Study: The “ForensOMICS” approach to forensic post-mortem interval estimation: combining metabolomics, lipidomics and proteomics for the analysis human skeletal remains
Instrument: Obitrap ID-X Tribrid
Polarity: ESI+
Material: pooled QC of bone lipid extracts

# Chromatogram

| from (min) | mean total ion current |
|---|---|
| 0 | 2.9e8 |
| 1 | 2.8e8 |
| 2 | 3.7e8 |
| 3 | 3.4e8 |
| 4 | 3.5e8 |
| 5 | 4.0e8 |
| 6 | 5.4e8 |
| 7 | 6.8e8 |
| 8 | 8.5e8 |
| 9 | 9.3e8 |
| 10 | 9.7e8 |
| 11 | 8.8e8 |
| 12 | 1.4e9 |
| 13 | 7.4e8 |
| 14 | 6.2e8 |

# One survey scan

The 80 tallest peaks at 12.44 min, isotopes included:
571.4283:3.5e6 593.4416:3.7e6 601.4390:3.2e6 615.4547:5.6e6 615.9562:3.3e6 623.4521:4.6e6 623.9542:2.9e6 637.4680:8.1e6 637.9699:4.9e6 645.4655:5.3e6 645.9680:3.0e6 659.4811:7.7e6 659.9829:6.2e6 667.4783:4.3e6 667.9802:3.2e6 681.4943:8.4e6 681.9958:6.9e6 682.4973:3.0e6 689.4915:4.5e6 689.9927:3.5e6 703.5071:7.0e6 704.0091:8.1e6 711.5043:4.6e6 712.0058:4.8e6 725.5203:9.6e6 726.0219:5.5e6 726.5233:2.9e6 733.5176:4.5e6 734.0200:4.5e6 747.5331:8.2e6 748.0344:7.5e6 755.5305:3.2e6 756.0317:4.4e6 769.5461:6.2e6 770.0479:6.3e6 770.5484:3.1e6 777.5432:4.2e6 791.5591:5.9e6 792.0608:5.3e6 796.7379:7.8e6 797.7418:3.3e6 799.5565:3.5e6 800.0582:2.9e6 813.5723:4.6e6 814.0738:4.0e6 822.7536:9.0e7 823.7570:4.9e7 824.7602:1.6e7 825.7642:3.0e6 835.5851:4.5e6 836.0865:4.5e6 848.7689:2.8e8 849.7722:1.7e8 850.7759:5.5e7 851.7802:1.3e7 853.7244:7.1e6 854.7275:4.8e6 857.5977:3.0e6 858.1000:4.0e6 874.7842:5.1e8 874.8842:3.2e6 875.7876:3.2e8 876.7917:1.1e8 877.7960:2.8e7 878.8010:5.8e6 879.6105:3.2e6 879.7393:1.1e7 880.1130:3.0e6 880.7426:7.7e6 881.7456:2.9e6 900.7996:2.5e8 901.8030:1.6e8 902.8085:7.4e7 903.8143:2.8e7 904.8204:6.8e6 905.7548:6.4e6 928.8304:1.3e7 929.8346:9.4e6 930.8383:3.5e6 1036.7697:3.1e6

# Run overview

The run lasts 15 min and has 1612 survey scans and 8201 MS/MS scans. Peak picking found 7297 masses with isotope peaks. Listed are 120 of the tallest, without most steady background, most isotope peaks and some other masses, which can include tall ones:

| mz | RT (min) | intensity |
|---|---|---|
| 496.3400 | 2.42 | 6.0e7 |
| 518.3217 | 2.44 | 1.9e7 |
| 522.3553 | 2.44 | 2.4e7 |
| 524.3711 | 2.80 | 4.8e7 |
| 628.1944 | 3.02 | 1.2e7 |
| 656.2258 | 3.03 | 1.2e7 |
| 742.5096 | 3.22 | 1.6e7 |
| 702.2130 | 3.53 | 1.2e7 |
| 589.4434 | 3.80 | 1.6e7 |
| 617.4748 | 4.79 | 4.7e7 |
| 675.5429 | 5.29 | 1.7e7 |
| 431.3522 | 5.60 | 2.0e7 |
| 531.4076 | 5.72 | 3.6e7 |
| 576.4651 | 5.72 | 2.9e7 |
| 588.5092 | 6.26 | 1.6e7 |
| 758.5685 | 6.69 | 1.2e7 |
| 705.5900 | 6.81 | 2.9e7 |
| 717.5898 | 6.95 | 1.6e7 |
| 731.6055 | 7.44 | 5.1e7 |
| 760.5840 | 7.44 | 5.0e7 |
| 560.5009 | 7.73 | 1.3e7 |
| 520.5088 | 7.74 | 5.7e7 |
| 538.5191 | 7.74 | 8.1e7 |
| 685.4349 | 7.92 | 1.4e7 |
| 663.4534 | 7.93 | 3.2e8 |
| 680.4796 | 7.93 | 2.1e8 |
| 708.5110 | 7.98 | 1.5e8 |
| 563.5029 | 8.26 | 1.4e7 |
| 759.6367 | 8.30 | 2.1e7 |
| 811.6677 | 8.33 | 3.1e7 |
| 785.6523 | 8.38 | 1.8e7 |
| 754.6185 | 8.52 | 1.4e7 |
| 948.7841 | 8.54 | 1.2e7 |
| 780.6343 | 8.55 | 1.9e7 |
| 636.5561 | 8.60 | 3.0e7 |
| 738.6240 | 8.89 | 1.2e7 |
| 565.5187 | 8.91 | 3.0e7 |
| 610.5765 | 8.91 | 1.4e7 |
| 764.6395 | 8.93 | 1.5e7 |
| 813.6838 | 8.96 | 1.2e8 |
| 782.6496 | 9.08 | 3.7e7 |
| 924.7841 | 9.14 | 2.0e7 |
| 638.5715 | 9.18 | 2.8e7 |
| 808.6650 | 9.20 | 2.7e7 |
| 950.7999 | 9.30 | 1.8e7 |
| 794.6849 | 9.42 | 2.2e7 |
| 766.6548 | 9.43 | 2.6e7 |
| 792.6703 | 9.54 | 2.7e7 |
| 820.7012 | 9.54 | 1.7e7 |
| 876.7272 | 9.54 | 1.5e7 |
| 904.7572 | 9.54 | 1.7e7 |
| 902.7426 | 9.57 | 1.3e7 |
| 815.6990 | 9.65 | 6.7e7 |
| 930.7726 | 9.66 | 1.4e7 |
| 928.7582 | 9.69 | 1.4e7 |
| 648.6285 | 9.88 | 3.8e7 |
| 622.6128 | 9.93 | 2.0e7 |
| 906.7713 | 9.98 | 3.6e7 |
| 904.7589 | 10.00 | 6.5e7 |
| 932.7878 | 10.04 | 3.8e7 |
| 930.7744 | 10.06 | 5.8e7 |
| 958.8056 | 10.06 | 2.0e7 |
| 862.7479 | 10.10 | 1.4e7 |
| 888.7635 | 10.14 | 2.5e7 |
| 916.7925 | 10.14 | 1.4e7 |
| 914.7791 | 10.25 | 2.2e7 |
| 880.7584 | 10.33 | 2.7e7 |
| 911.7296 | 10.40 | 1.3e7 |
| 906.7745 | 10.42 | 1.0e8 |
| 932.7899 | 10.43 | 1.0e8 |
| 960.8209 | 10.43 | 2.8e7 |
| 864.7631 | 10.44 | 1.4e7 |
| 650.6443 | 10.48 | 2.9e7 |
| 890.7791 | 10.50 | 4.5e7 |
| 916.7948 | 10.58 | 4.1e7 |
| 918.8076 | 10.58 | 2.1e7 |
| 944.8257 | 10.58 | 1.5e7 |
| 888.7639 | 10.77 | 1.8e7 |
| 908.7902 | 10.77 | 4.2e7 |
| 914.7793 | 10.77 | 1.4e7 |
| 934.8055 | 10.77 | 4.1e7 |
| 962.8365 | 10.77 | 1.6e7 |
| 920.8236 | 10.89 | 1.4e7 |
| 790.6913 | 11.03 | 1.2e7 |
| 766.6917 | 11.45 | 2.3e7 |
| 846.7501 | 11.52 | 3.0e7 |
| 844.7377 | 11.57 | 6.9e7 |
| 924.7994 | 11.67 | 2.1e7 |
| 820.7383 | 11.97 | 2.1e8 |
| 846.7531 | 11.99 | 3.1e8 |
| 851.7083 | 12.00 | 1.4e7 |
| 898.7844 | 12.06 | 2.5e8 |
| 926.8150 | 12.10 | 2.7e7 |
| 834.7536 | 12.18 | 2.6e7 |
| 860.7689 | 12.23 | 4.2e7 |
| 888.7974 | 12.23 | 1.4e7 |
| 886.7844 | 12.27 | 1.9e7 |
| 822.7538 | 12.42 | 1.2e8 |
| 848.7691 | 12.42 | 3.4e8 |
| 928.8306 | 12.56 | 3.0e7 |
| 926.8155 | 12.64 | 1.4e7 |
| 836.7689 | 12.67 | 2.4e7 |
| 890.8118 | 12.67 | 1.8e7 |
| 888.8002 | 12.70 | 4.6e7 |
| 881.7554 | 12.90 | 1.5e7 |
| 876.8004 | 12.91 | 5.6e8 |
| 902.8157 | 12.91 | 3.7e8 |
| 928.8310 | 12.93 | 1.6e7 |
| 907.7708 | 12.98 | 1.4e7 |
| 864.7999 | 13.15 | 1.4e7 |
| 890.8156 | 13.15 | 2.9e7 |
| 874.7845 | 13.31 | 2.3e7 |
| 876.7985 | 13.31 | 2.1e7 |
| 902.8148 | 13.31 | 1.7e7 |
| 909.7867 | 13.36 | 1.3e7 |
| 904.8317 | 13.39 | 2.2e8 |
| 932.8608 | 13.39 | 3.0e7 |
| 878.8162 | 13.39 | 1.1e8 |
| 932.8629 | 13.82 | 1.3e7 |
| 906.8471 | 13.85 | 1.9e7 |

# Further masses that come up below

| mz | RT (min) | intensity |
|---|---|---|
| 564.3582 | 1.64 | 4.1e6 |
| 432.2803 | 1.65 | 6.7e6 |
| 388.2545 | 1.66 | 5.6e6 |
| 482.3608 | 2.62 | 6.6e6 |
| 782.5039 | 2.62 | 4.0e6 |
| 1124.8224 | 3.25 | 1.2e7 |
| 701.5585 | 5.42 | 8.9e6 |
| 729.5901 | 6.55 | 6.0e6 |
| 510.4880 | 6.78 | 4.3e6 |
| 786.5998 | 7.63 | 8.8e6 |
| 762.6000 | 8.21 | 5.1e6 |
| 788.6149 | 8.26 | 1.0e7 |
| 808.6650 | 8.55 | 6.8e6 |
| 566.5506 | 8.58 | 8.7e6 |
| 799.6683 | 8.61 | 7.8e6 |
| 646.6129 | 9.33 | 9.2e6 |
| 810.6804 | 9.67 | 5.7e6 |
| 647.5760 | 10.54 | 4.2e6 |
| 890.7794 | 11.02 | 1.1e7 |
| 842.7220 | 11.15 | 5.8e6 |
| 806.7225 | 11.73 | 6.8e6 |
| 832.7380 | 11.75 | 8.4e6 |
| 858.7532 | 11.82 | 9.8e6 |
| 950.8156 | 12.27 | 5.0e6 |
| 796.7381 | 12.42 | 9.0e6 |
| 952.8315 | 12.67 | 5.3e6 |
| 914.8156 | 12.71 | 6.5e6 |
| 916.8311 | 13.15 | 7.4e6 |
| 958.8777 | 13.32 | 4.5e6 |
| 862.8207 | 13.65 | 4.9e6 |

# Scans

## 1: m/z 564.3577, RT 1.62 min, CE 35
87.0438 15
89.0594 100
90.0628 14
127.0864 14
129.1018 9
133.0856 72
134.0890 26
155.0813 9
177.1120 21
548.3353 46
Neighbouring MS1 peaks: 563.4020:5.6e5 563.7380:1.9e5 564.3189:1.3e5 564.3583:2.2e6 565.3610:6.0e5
Likely dodecaethylene glycol, OCCOCCOCCOCCOCCOCCOCCOCCOCCOCCOCCOCCO or a close isomer (C24H50O13, [M+NH4]+). A better scan would help confirm this. Estimated probability 0.78.
Structure candidates for C24H50O13 [M+NH4]+, most likely first:
dodecaethylene glycol, OCCOCCOCCOCCOCCOCCOCCOCCOCCOCCOCCOCCO: 0.48
not listed: 0.52
Peak assignments:
87.0438 C4H7O2+
89.0594 C4H9O2+

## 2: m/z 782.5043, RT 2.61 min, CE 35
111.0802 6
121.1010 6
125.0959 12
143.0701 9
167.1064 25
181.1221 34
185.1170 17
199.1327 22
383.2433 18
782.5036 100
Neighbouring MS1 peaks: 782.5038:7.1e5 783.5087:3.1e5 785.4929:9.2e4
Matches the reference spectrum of Dinactin. Formula C42H68O12, ion [M+NH4]+, structure C12CCC(CC(C)OC(=O)C(C)C3CCC(CC(CC)OC(=O)C(C)C4CCC(CC(C)OC(=O)C(C)C5CCC(CC(CC)OC(=O)C1C)O5)O4)O3)O2.
Peak assignments:
111.0802 C7H11O+
121.1010 C9H13+
125.0959 C8H13O+
143.0701 C7H11O3+
167.1064 C10H15O2+
181.1221 C11H17O2+
185.1170 C10H17O3+
199.1327 C11H19O3+
383.2433 C21H35O6+
782.5036 C42H72NO12+ precursor

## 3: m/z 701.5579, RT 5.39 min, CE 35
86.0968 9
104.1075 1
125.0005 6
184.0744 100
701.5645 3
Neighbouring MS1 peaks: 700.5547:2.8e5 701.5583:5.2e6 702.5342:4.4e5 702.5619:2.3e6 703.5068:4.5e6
[M+H]+ of SM 34:2;O2, C39H77N2O6P. Estimated probability 0.97.
Peak assignments:
86.0968 C5H12N+
125.0005 C2H6O4P+
701.5645 C39H78N2O6P+ precursor

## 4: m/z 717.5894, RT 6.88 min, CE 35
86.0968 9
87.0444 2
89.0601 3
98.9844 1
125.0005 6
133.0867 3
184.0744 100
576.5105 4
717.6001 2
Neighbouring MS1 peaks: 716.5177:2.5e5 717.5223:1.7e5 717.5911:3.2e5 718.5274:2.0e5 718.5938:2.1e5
SM 35:1;O2, C40H81N2O6P, [M+H]+; sphingomyelin by its class-specific fragments.
Peak assignments:
86.0968 C5H12N+
125.0005 C2H6O4P+

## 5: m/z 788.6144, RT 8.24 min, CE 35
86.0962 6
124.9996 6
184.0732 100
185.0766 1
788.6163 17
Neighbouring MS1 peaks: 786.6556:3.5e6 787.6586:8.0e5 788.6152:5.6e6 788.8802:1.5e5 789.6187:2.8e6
[M+H]+ of PC 36:1, C44H86NO8P. Estimated probability 0.96.
Peak assignments:
86.0962 C5H12N+
124.9996 C2H6O4P+
184.0732 C5H15NO4P+
788.6163 C44H87NO8P+ precursor

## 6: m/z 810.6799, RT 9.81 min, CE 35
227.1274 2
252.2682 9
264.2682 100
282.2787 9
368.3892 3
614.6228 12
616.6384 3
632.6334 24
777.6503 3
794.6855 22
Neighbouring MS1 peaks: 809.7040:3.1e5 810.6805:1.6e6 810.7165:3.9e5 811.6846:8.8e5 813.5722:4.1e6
Fragments are those of a hexosylceramide. Mass fits HexCer 18:1;O2/24:1, C48H91NO8, as [M+H]+.
Peak assignments:
252.2682 C17H34N+
264.2682 C18H34N+
282.2787 C18H36NO+
614.6228 C42H80NO+ (C6H12O7 lost)
632.6334 C42H82NO2+ (C6H10O6 lost)

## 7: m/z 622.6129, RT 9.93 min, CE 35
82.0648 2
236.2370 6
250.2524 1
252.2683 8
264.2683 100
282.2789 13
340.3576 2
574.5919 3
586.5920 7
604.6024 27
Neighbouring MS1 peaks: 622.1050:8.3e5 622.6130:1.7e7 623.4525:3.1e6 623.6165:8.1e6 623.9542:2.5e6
Cer 18:1;O2/22:0, C40H79NO3, [M+H]+; ceramide by its class-specific fragments. Double-bond positions are not determined.
Peak assignments:
236.2370 C16H30N+
252.2683 C17H34N+
264.2683 C18H34N+
282.2789 C18H36NO+
586.5920 C40H76NO+ (2 H2O lost)
604.6024 C40H78NO2+ (H2O lost)

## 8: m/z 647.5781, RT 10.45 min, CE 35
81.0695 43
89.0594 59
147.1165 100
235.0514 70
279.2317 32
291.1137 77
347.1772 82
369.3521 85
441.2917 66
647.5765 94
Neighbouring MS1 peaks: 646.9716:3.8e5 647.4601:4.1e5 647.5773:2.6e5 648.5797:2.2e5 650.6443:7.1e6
Likely the lipid CE 18:3 (C45H74O2, [M+H]+). A better scan would help confirm this. Estimated probability 0.72. The spectrum may be mixed.
Peak assignments:
81.0695 C6H9+
147.1165 C11H15+
279.2317 C18H31O2+
369.3521 C27H45+
647.5765 C45H75O2+ precursor

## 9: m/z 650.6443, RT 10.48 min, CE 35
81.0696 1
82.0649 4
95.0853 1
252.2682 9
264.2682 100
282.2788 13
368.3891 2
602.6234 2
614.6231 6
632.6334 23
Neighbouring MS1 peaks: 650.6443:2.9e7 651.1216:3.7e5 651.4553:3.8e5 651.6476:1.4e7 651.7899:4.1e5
Level 3: Cer 18:1;O2/24:0 | C42H83NO3 | [M+H]+.
Peak assignments:
252.2682 C17H34N+
264.2682 C18H34N+
282.2788 C18H36NO+
614.6231 C42H80NO+ (2 H2O lost)
632.6334 C42H82NO2+ (H2O lost)

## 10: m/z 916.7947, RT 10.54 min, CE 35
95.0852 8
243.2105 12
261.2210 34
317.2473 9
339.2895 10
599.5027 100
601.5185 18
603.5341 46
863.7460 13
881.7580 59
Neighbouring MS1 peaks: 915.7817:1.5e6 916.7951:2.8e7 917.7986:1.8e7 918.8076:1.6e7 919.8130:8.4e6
Tentative: TG 54:4;O (C57H102O7, [M+NH4]+).
Peak assignments:
243.2105 C18H27+
261.2210 C18H29O+
317.2473 C21H33O2+
339.2895 C21H39O3+
599.5027 C39H67O4+
601.5185 C39H69O4+
603.5341 C39H71O4+
863.7460 C57H99O5+ (2 H2O + NH3 lost)
881.7580 C57H101O6+ (H2O + NH3 lost)

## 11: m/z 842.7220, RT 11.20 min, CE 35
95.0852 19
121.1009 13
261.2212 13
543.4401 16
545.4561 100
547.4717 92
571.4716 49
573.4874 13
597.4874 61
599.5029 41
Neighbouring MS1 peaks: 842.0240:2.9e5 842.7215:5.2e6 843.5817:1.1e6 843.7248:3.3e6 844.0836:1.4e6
triacylglycerol; TG 50:5; C53H92O6; [M+NH4]+.
Peak assignments:
95.0852 C7H11+
121.1009 C9H13+
261.2212 C18H29O+
543.4401 C35H59O4+
545.4561 C35H61O4+
547.4717 C35H63O4+
571.4716 C37H63O4+
573.4874 C37H65O4+
597.4874 C39H65O4+
599.5029 C39H67O4+

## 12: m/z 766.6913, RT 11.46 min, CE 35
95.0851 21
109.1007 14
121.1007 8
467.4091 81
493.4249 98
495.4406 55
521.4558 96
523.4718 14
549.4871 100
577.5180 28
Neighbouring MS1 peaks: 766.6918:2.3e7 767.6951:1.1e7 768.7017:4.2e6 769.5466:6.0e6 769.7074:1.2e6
[M+NH4]+ of TG 44:1, C47H88O6 (rule-based lipid annotation).
Peak assignments:
95.0851 C7H11+
109.1007 C8H13+
121.1007 C9H13+
467.4091 C29H55O4+
493.4249 C31H57O4+
495.4406 C31H59O4+
521.4558 C33H61O4+
523.4718 C33H63O4+
549.4871 C35H65O4+
577.5180 C37H69O4+ (C10H23NO2 lost)

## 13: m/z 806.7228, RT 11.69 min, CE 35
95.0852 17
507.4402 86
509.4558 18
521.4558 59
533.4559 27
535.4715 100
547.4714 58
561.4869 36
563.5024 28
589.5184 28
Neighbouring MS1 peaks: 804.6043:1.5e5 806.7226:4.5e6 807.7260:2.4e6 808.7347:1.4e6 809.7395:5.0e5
triacylglycerol; TG 47:2; C50H92O6; [M+NH4]+.
Peak assignments:
95.0852 C7H11+
507.4402 C32H59O4+
509.4558 C32H61O4+
521.4558 C33H61O4+
533.4559 C34H61O4+
535.4715 C34H63O4+
547.4714 C35H63O4+
561.4869 C36H65O4+
563.5024 C36H67O4+
589.5184 C38H69O4+

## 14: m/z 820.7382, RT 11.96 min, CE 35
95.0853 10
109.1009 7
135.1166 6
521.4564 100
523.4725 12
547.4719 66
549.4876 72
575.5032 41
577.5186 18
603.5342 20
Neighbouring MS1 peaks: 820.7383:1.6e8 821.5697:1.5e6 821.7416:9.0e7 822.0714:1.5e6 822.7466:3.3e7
triacylglycerol; TG 48:2; C51H94O6; [M+NH4]+.
Peak assignments:
95.0853 C7H11+
109.1009 C8H13+
135.1166 C10H15+
521.4564 C33H61O4+
523.4725 C33H63O4+
547.4719 C35H63O4+
549.4876 C35H65O4+
575.5032 C37H67O4+
577.5186 C37H69O4+
603.5342 C39H71O4+

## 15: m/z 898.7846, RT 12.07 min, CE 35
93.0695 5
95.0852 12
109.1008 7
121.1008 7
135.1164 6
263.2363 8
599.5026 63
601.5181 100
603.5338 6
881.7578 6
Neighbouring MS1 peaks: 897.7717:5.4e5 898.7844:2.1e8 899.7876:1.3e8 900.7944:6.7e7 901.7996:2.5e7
Level 3: TG 54:5 | C57H100O6 | [M+NH4]+. Sum composition; the individual chains are not resolved.
Peak assignments:
93.0695 C7H9+
95.0852 C7H11+
109.1008 C8H13+
121.1008 C9H13+
135.1164 C10H15+
263.2363 C18H31O+
599.5026 C39H67O4+
601.5181 C39H69O4+
603.5338 C39H71O4+
881.7578 C57H101O6+ (NH3 lost)

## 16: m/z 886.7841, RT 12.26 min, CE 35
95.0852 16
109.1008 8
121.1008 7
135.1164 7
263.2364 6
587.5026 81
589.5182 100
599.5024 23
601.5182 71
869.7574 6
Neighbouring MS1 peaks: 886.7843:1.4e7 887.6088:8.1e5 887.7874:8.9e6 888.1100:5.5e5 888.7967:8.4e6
Lipid: TG 53:4 (C56H100O6, [M+NH4]+).
Peak assignments:
95.0852 C7H11+
109.1008 C8H13+
121.1008 C9H13+
135.1164 C10H15+
263.2364 C18H31O+
587.5026 C38H67O4+
589.5182 C38H69O4+
599.5024 C39H67O4+
601.5182 C39H69O4+
869.7574 C56H101O6+ (NH3 lost)

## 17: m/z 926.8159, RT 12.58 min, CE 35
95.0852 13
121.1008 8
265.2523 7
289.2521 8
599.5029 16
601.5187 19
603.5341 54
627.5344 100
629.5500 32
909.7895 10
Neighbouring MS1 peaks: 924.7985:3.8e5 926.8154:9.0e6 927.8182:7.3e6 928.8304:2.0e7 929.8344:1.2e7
Level 3: TG 56:5 | C59H104O6 | [M+NH4]+.
Peak assignments:
95.0852 C7H11+
121.1008 C9H13+
265.2523 C18H33O+
289.2521 C20H33O+
599.5029 C39H67O4+
601.5187 C39H69O4+
603.5341 C39H71O4+
627.5344 C41H71O4+
629.5500 C41H73O4+
909.7895 C59H105O6+ (NH3 lost)

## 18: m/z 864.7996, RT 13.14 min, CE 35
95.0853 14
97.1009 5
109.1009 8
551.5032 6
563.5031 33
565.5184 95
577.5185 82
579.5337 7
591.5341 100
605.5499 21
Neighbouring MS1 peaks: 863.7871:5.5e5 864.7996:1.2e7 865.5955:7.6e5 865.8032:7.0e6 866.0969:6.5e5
Level 3: TG 51:1 | C54H102O6 | [M+NH4]+.
Peak assignments:
95.0853 C7H11+
97.1009 C7H13+
109.1009 C8H13+
551.5032 C35H67O4+
563.5031 C36H67O4+
565.5184 C36H69O4+
577.5185 C37H69O4+
579.5337 C37H71O4+
591.5341 C38H71O4+
605.5499 C39H73O4+

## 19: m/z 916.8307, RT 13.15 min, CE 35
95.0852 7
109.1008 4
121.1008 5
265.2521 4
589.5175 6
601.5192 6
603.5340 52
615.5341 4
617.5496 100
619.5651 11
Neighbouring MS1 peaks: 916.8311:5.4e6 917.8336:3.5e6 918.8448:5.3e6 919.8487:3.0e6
Level 3: TG 55:3 | C58H106O6 | [M+NH4]+.
Peak assignments:
95.0852 C7H11+
109.1008 C8H13+
121.1008 C9H13+
265.2521 C18H33O+
589.5175 C38H69O4+
601.5192 C39H69O4+
603.5340 C39H71O4+
615.5341 C40H71O4+
617.5496 C40H73O4+
619.5651 C40H75O4+

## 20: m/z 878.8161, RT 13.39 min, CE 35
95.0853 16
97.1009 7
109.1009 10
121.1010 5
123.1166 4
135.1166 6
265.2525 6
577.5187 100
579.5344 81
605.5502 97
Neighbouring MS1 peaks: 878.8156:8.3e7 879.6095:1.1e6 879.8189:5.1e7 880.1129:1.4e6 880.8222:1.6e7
Lipid: TG 52:1 (C55H104O6, [M+NH4]+).
Peak assignments:
95.0853 C7H11+
97.1009 C7H13+
109.1009 C8H13+
121.1010 C9H13+
123.1166 C9H15+
135.1166 C10H15+
265.2525 C18H33O+
577.5187 C37H69O4+
579.5344 C37H71O4+
605.5502 C39H73O4+

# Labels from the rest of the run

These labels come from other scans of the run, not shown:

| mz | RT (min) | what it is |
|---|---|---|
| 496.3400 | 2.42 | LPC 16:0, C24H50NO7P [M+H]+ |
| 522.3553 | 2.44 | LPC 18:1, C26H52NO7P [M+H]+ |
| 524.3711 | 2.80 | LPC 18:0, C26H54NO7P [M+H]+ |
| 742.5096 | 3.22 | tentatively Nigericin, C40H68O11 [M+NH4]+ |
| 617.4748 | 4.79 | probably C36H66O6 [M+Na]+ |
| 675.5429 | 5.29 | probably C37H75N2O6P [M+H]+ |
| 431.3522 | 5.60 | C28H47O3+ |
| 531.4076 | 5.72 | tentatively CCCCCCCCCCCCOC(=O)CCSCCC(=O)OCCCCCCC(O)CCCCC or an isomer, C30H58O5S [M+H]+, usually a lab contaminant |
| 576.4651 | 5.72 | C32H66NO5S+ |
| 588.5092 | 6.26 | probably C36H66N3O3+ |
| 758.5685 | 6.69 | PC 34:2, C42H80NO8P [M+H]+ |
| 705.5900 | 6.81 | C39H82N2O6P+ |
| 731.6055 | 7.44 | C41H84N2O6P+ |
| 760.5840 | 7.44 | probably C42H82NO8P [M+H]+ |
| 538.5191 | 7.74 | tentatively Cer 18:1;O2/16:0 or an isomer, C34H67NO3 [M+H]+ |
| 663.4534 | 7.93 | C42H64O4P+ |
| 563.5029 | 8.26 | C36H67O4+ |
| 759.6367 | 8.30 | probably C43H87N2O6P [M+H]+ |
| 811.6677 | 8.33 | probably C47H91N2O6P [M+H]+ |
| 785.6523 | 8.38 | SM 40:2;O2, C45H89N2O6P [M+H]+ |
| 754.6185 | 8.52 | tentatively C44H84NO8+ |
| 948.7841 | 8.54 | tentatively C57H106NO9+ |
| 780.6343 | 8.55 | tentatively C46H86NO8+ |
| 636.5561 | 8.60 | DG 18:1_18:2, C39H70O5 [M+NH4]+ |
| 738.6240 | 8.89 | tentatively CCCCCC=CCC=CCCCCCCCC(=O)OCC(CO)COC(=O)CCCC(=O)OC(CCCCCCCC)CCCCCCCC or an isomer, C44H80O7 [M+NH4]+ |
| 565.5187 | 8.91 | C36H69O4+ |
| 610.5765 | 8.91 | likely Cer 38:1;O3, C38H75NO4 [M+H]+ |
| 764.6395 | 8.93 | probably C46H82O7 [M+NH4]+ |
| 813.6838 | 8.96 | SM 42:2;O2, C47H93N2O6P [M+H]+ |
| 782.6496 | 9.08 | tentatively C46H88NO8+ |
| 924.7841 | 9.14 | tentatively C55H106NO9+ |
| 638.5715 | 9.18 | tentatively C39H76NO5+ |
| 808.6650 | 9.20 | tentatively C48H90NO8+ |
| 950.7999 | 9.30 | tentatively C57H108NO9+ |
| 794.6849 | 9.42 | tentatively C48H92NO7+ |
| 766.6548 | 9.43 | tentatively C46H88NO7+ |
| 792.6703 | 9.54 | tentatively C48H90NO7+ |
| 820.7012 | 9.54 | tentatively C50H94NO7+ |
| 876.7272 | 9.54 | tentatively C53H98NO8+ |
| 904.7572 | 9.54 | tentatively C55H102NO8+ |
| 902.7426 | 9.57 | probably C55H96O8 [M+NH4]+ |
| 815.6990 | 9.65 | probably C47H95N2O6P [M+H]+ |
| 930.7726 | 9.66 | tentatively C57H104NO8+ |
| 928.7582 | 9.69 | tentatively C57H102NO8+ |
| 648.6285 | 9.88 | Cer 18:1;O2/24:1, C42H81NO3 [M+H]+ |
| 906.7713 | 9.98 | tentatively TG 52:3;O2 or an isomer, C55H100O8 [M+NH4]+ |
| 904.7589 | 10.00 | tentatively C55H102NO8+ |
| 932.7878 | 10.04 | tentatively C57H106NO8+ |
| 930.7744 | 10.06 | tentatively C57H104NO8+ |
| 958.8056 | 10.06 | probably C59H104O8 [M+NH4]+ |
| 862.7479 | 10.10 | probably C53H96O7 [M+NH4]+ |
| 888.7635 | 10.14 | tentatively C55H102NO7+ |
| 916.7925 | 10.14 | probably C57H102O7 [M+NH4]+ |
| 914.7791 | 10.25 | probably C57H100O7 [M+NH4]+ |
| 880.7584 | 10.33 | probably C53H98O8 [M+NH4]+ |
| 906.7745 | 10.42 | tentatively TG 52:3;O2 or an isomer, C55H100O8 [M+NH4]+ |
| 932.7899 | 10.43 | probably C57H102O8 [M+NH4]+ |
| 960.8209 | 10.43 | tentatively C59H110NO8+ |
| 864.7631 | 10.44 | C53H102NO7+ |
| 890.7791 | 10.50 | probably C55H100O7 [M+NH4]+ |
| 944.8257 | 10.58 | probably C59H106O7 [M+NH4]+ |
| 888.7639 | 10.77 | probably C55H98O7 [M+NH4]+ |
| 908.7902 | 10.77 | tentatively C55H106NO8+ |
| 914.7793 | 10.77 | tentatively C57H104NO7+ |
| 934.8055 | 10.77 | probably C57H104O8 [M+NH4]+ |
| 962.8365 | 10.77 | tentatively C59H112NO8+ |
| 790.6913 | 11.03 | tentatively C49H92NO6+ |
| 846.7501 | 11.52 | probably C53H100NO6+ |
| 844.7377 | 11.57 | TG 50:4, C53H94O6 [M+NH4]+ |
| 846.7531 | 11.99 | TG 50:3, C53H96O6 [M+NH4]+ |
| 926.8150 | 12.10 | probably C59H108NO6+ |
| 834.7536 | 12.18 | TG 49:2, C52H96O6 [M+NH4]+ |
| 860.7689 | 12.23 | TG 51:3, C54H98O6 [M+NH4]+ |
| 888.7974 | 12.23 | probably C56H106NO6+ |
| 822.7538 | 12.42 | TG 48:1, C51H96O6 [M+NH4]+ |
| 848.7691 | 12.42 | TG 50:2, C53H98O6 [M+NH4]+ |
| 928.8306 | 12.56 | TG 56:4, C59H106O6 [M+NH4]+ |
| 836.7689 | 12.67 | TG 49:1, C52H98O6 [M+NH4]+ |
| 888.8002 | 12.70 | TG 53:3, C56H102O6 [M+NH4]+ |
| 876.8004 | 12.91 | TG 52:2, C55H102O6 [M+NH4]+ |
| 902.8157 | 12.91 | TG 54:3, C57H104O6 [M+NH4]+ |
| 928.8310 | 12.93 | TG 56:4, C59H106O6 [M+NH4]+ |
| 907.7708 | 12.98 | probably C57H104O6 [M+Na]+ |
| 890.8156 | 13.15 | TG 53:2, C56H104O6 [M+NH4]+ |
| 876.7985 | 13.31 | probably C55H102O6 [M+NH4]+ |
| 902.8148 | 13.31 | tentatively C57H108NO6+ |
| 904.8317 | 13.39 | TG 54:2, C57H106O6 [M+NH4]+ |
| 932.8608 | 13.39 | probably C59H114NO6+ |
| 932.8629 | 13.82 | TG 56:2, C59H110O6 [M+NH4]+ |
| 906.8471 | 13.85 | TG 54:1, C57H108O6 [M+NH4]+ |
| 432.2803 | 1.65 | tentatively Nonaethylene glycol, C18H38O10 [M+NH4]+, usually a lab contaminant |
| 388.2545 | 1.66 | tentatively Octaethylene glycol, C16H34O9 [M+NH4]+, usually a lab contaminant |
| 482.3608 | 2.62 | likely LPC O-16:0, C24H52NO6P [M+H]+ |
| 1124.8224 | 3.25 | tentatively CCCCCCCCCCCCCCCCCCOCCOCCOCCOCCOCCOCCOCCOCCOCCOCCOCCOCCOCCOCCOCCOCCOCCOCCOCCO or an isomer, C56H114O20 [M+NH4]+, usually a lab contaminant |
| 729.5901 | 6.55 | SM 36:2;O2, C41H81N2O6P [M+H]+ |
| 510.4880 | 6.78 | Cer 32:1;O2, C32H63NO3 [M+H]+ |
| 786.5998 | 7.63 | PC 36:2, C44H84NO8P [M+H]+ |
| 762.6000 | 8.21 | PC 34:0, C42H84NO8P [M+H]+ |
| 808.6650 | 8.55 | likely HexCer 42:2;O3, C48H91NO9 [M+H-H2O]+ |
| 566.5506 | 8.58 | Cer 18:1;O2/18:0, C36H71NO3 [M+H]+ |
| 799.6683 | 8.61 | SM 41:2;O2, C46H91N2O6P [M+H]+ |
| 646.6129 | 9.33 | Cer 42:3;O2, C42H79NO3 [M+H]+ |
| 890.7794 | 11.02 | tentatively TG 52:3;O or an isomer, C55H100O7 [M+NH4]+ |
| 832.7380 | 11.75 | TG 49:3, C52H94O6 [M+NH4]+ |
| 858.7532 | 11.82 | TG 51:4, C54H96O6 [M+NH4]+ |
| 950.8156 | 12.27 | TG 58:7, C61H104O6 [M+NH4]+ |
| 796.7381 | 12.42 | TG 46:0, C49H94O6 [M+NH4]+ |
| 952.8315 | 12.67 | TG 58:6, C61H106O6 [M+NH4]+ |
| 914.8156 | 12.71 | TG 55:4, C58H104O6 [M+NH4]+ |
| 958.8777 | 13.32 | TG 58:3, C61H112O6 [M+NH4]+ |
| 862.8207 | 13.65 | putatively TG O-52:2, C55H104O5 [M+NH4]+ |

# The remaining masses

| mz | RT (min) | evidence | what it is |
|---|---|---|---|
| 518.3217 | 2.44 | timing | probably [M+Na]+ of the molecule that gives 496.3400 (LPC 16:0) |
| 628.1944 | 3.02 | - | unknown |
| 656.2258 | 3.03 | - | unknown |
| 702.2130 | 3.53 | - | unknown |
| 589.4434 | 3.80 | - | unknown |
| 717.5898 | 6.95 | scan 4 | SM 35:1;O2, C40H81N2O6P [M+H]+ |
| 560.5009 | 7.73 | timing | probably [M+Na]+ of the molecule that gives 538.5191 (tentatively Cer 18:1;O2/16:0 or an isomer) |
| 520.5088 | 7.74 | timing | probably [M+H-H2O]+ of the molecule that gives 538.5191 (tentatively Cer 18:1;O2/16:0 or an isomer) |
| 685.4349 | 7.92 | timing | probably [M+Na]+ of the molecule that gives 663.4534 (C42H63O4P) |
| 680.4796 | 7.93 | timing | probably [M+NH4]+ of the molecule that gives 663.4534 (C42H63O4P) |
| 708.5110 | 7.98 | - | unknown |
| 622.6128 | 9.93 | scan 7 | Cer 18:1;O2/22:0, C40H79NO3 [M+H]+ |
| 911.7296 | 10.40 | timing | probably [M+Na]+ of the molecule that gives 906.7745 (tentatively TG 52:3;O2 or an isomer) |
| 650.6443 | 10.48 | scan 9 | Cer 18:1;O2/24:0, C42H83NO3 [M+H]+ |
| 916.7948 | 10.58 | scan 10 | tentatively TG 54:4;O or an isomer, C57H102O7 [M+NH4]+ |
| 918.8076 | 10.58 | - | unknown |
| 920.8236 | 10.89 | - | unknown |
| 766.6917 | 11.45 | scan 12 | TG 44:1, C47H88O6 [M+NH4]+ |
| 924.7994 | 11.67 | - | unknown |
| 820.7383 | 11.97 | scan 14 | TG 48:2, C51H94O6 [M+NH4]+ |
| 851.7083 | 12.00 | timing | probably [M+Na]+ of the molecule that gives 846.7531 (TG 50:3) |
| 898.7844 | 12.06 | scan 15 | TG 54:5, C57H100O6 [M+NH4]+ |
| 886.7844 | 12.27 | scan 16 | TG 53:4, C56H100O6 [M+NH4]+ |
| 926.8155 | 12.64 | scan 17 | TG 56:5, C59H104O6 [M+NH4]+ |
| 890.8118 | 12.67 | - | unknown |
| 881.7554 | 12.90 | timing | probably [M+Na]+ of the molecule that gives 876.8004 (TG 52:2) |
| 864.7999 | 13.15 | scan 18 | TG 51:1, C54H102O6 [M+NH4]+ |
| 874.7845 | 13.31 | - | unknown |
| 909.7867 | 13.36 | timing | probably [M+Na]+ of the molecule that gives 904.8317 (TG 54:2) |
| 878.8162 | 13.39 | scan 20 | TG 52:1, C55H104O6 [M+NH4]+ |
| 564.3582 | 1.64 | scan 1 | likely dodecaethylene glycol or an isomer, C24H50O13 [M+NH4]+, usually a lab contaminant |
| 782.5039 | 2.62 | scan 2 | putatively Dinactin, C42H68O12 [M+NH4]+ |
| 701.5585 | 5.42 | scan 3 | SM 34:2;O2, C39H77N2O6P [M+H]+ |
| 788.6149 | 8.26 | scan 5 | PC 36:1, C44H86NO8P [M+H]+ |
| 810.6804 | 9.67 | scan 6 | HexCer 18:1;O2/24:1, C48H91NO8 [M+H]+ |
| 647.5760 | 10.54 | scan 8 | likely CE 18:3, C45H74O2 [M+H]+ (the spectrum may be mixed) |
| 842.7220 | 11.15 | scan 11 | TG 50:5, C53H92O6 [M+NH4]+ |
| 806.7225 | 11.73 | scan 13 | TG 47:2, C50H92O6 [M+NH4]+ |
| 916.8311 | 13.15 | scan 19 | TG 55:3, C58H106O6 [M+NH4]+ |

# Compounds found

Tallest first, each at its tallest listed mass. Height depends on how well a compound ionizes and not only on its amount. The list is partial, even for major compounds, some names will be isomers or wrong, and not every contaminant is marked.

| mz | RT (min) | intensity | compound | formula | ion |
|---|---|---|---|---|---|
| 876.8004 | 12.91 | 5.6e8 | TG 52:2 | C55H102O6 | [M+NH4]+ |
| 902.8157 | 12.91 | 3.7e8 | TG 54:3 | C57H104O6 | [M+NH4]+ |
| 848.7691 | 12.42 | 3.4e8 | TG 50:2 | C53H98O6 | [M+NH4]+ |
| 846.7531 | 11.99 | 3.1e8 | TG 50:3 | C53H96O6 | [M+NH4]+ |
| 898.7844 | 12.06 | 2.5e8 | TG 54:5 | C57H100O6 | [M+NH4]+ |
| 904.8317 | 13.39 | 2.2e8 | TG 54:2 | C57H106O6 | [M+NH4]+ |
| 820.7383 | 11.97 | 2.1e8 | TG 48:2 | C51H94O6 | [M+NH4]+ |
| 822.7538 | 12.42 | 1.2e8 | TG 48:1 | C51H96O6 | [M+NH4]+ |
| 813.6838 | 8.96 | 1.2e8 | SM 42:2;O2 | C47H93N2O6P | [M+H]+ |
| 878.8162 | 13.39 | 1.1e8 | TG 52:1 | C55H104O6 | [M+NH4]+ |
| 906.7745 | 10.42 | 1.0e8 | tentatively TG 52:3;O2 or an isomer | C55H100O8 | [M+NH4]+ |
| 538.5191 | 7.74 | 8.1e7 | tentatively Cer 18:1;O2/16:0 or an isomer | C34H67NO3 | [M+H]+ |
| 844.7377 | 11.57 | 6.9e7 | TG 50:4 | C53H94O6 | [M+NH4]+ |
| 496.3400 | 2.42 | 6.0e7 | LPC 16:0 | C24H50NO7P | [M+H]+ |
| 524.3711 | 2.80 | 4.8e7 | LPC 18:0 | C26H54NO7P | [M+H]+ |
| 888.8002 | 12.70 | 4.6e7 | TG 53:3 | C56H102O6 | [M+NH4]+ |
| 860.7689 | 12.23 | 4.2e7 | TG 51:3 | C54H98O6 | [M+NH4]+ |
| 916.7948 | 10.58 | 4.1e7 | tentatively TG 54:4;O or an isomer | C57H102O7 | [M+NH4]+ |
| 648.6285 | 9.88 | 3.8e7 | Cer 18:1;O2/24:1 | C42H81NO3 | [M+H]+ |
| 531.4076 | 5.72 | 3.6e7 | tentatively CCCCCCCCCCCCOC(=O)CCSCCC(=O)OCCCCCCC(O)CCCCC or an isomer, usually a lab contaminant | C30H58O5S | [M+H]+ |
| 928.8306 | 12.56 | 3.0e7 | TG 56:4 | C59H106O6 | [M+NH4]+ |
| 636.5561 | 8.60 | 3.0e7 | DG 18:1_18:2 | C39H70O5 | [M+NH4]+ |
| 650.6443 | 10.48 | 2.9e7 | Cer 18:1;O2/24:0 | C42H83NO3 | [M+H]+ |
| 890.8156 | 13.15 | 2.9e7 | TG 53:2 | C56H104O6 | [M+NH4]+ |
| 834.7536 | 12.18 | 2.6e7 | TG 49:2 | C52H96O6 | [M+NH4]+ |
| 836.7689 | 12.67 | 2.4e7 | TG 49:1 | C52H98O6 | [M+NH4]+ |
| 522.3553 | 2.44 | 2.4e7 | LPC 18:1 | C26H52NO7P | [M+H]+ |
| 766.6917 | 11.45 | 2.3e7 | TG 44:1 | C47H88O6 | [M+NH4]+ |
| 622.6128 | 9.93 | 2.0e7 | Cer 18:1;O2/22:0 | C40H79NO3 | [M+H]+ |
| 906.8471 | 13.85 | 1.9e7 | TG 54:1 | C57H108O6 | [M+NH4]+ |
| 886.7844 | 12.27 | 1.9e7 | TG 53:4 | C56H100O6 | [M+NH4]+ |
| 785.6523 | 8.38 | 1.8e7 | SM 40:2;O2 | C45H89N2O6P | [M+H]+ |
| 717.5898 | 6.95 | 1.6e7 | SM 35:1;O2 | C40H81N2O6P | [M+H]+ |
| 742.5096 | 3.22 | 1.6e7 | tentatively Nigericin | C40H68O11 | [M+NH4]+ |
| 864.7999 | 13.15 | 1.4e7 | TG 51:1 | C54H102O6 | [M+NH4]+ |
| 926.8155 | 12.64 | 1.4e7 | TG 56:5 | C59H104O6 | [M+NH4]+ |
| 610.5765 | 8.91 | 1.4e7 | likely Cer 38:1;O3 | C38H75NO4 | [M+H]+ |
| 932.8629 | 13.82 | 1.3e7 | TG 56:2 | C59H110O6 | [M+NH4]+ |
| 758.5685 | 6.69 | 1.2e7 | PC 34:2 | C42H80NO8P | [M+H]+ |
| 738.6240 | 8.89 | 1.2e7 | tentatively CCCCCC=CCC=CCCCCCCCC(=O)OCC(CO)COC(=O)CCCC(=O)OC(CCCCCCCC)CCCCCCCC or an isomer | C44H80O7 | [M+NH4]+ |
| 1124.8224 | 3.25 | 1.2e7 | tentatively CCCCCCCCCCCCCCCCCCOCCOCCOCCOCCOCCOCCOCCOCCOCCOCCOCCOCCOCCOCCOCCOCCOCCOCCOCCO or an isomer, usually a lab contaminant | C56H114O20 | [M+NH4]+ |
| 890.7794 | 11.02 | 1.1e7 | tentatively TG 52:3;O or an isomer | C55H100O7 | [M+NH4]+ |
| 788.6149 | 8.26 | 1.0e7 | PC 36:1 | C44H86NO8P | [M+H]+ |
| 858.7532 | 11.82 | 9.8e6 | TG 51:4 | C54H96O6 | [M+NH4]+ |
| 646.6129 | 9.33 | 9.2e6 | Cer 42:3;O2 | C42H79NO3 | [M+H]+ |
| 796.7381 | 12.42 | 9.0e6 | TG 46:0 | C49H94O6 | [M+NH4]+ |
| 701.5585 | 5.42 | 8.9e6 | SM 34:2;O2 | C39H77N2O6P | [M+H]+ |
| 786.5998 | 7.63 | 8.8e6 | PC 36:2 | C44H84NO8P | [M+H]+ |
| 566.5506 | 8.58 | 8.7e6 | Cer 18:1;O2/18:0 | C36H71NO3 | [M+H]+ |
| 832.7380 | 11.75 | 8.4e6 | TG 49:3 | C52H94O6 | [M+NH4]+ |
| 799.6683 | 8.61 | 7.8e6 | SM 41:2;O2 | C46H91N2O6P | [M+H]+ |
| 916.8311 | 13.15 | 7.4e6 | TG 55:3 | C58H106O6 | [M+NH4]+ |
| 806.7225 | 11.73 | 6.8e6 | TG 47:2 | C50H92O6 | [M+NH4]+ |
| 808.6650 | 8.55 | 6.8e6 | likely HexCer 42:2;O3 | C48H91NO9 | [M+H-H2O]+ |
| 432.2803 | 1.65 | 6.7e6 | tentatively Nonaethylene glycol, usually a lab contaminant | C18H38O10 | [M+NH4]+ |
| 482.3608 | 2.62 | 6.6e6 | likely LPC O-16:0 | C24H52NO6P | [M+H]+ |
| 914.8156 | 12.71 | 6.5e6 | TG 55:4 | C58H104O6 | [M+NH4]+ |
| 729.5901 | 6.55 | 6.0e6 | SM 36:2;O2 | C41H81N2O6P | [M+H]+ |
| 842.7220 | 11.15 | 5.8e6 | TG 50:5 | C53H92O6 | [M+NH4]+ |
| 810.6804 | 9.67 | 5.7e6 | HexCer 18:1;O2/24:1 | C48H91NO8 | [M+H]+ |
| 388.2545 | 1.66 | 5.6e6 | tentatively Octaethylene glycol, usually a lab contaminant | C16H34O9 | [M+NH4]+ |
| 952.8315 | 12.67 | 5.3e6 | TG 58:6 | C61H106O6 | [M+NH4]+ |
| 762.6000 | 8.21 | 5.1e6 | PC 34:0 | C42H84NO8P | [M+H]+ |
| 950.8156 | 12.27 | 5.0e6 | TG 58:7 | C61H104O6 | [M+NH4]+ |
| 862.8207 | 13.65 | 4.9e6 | putatively TG O-52:2 | C55H104O5 | [M+NH4]+ |
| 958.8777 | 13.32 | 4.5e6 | TG 58:3 | C61H112O6 | [M+NH4]+ |
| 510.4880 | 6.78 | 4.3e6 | Cer 32:1;O2 | C32H63NO3 | [M+H]+ |
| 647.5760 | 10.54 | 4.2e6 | likely CE 18:3 (the spectrum may be mixed) | C45H74O2 | [M+H]+ |
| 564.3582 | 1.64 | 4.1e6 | likely dodecaethylene glycol or an isomer, usually a lab contaminant | C24H50O13 | [M+NH4]+ |
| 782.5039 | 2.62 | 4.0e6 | putatively Dinactin | C42H68O12 | [M+NH4]+ |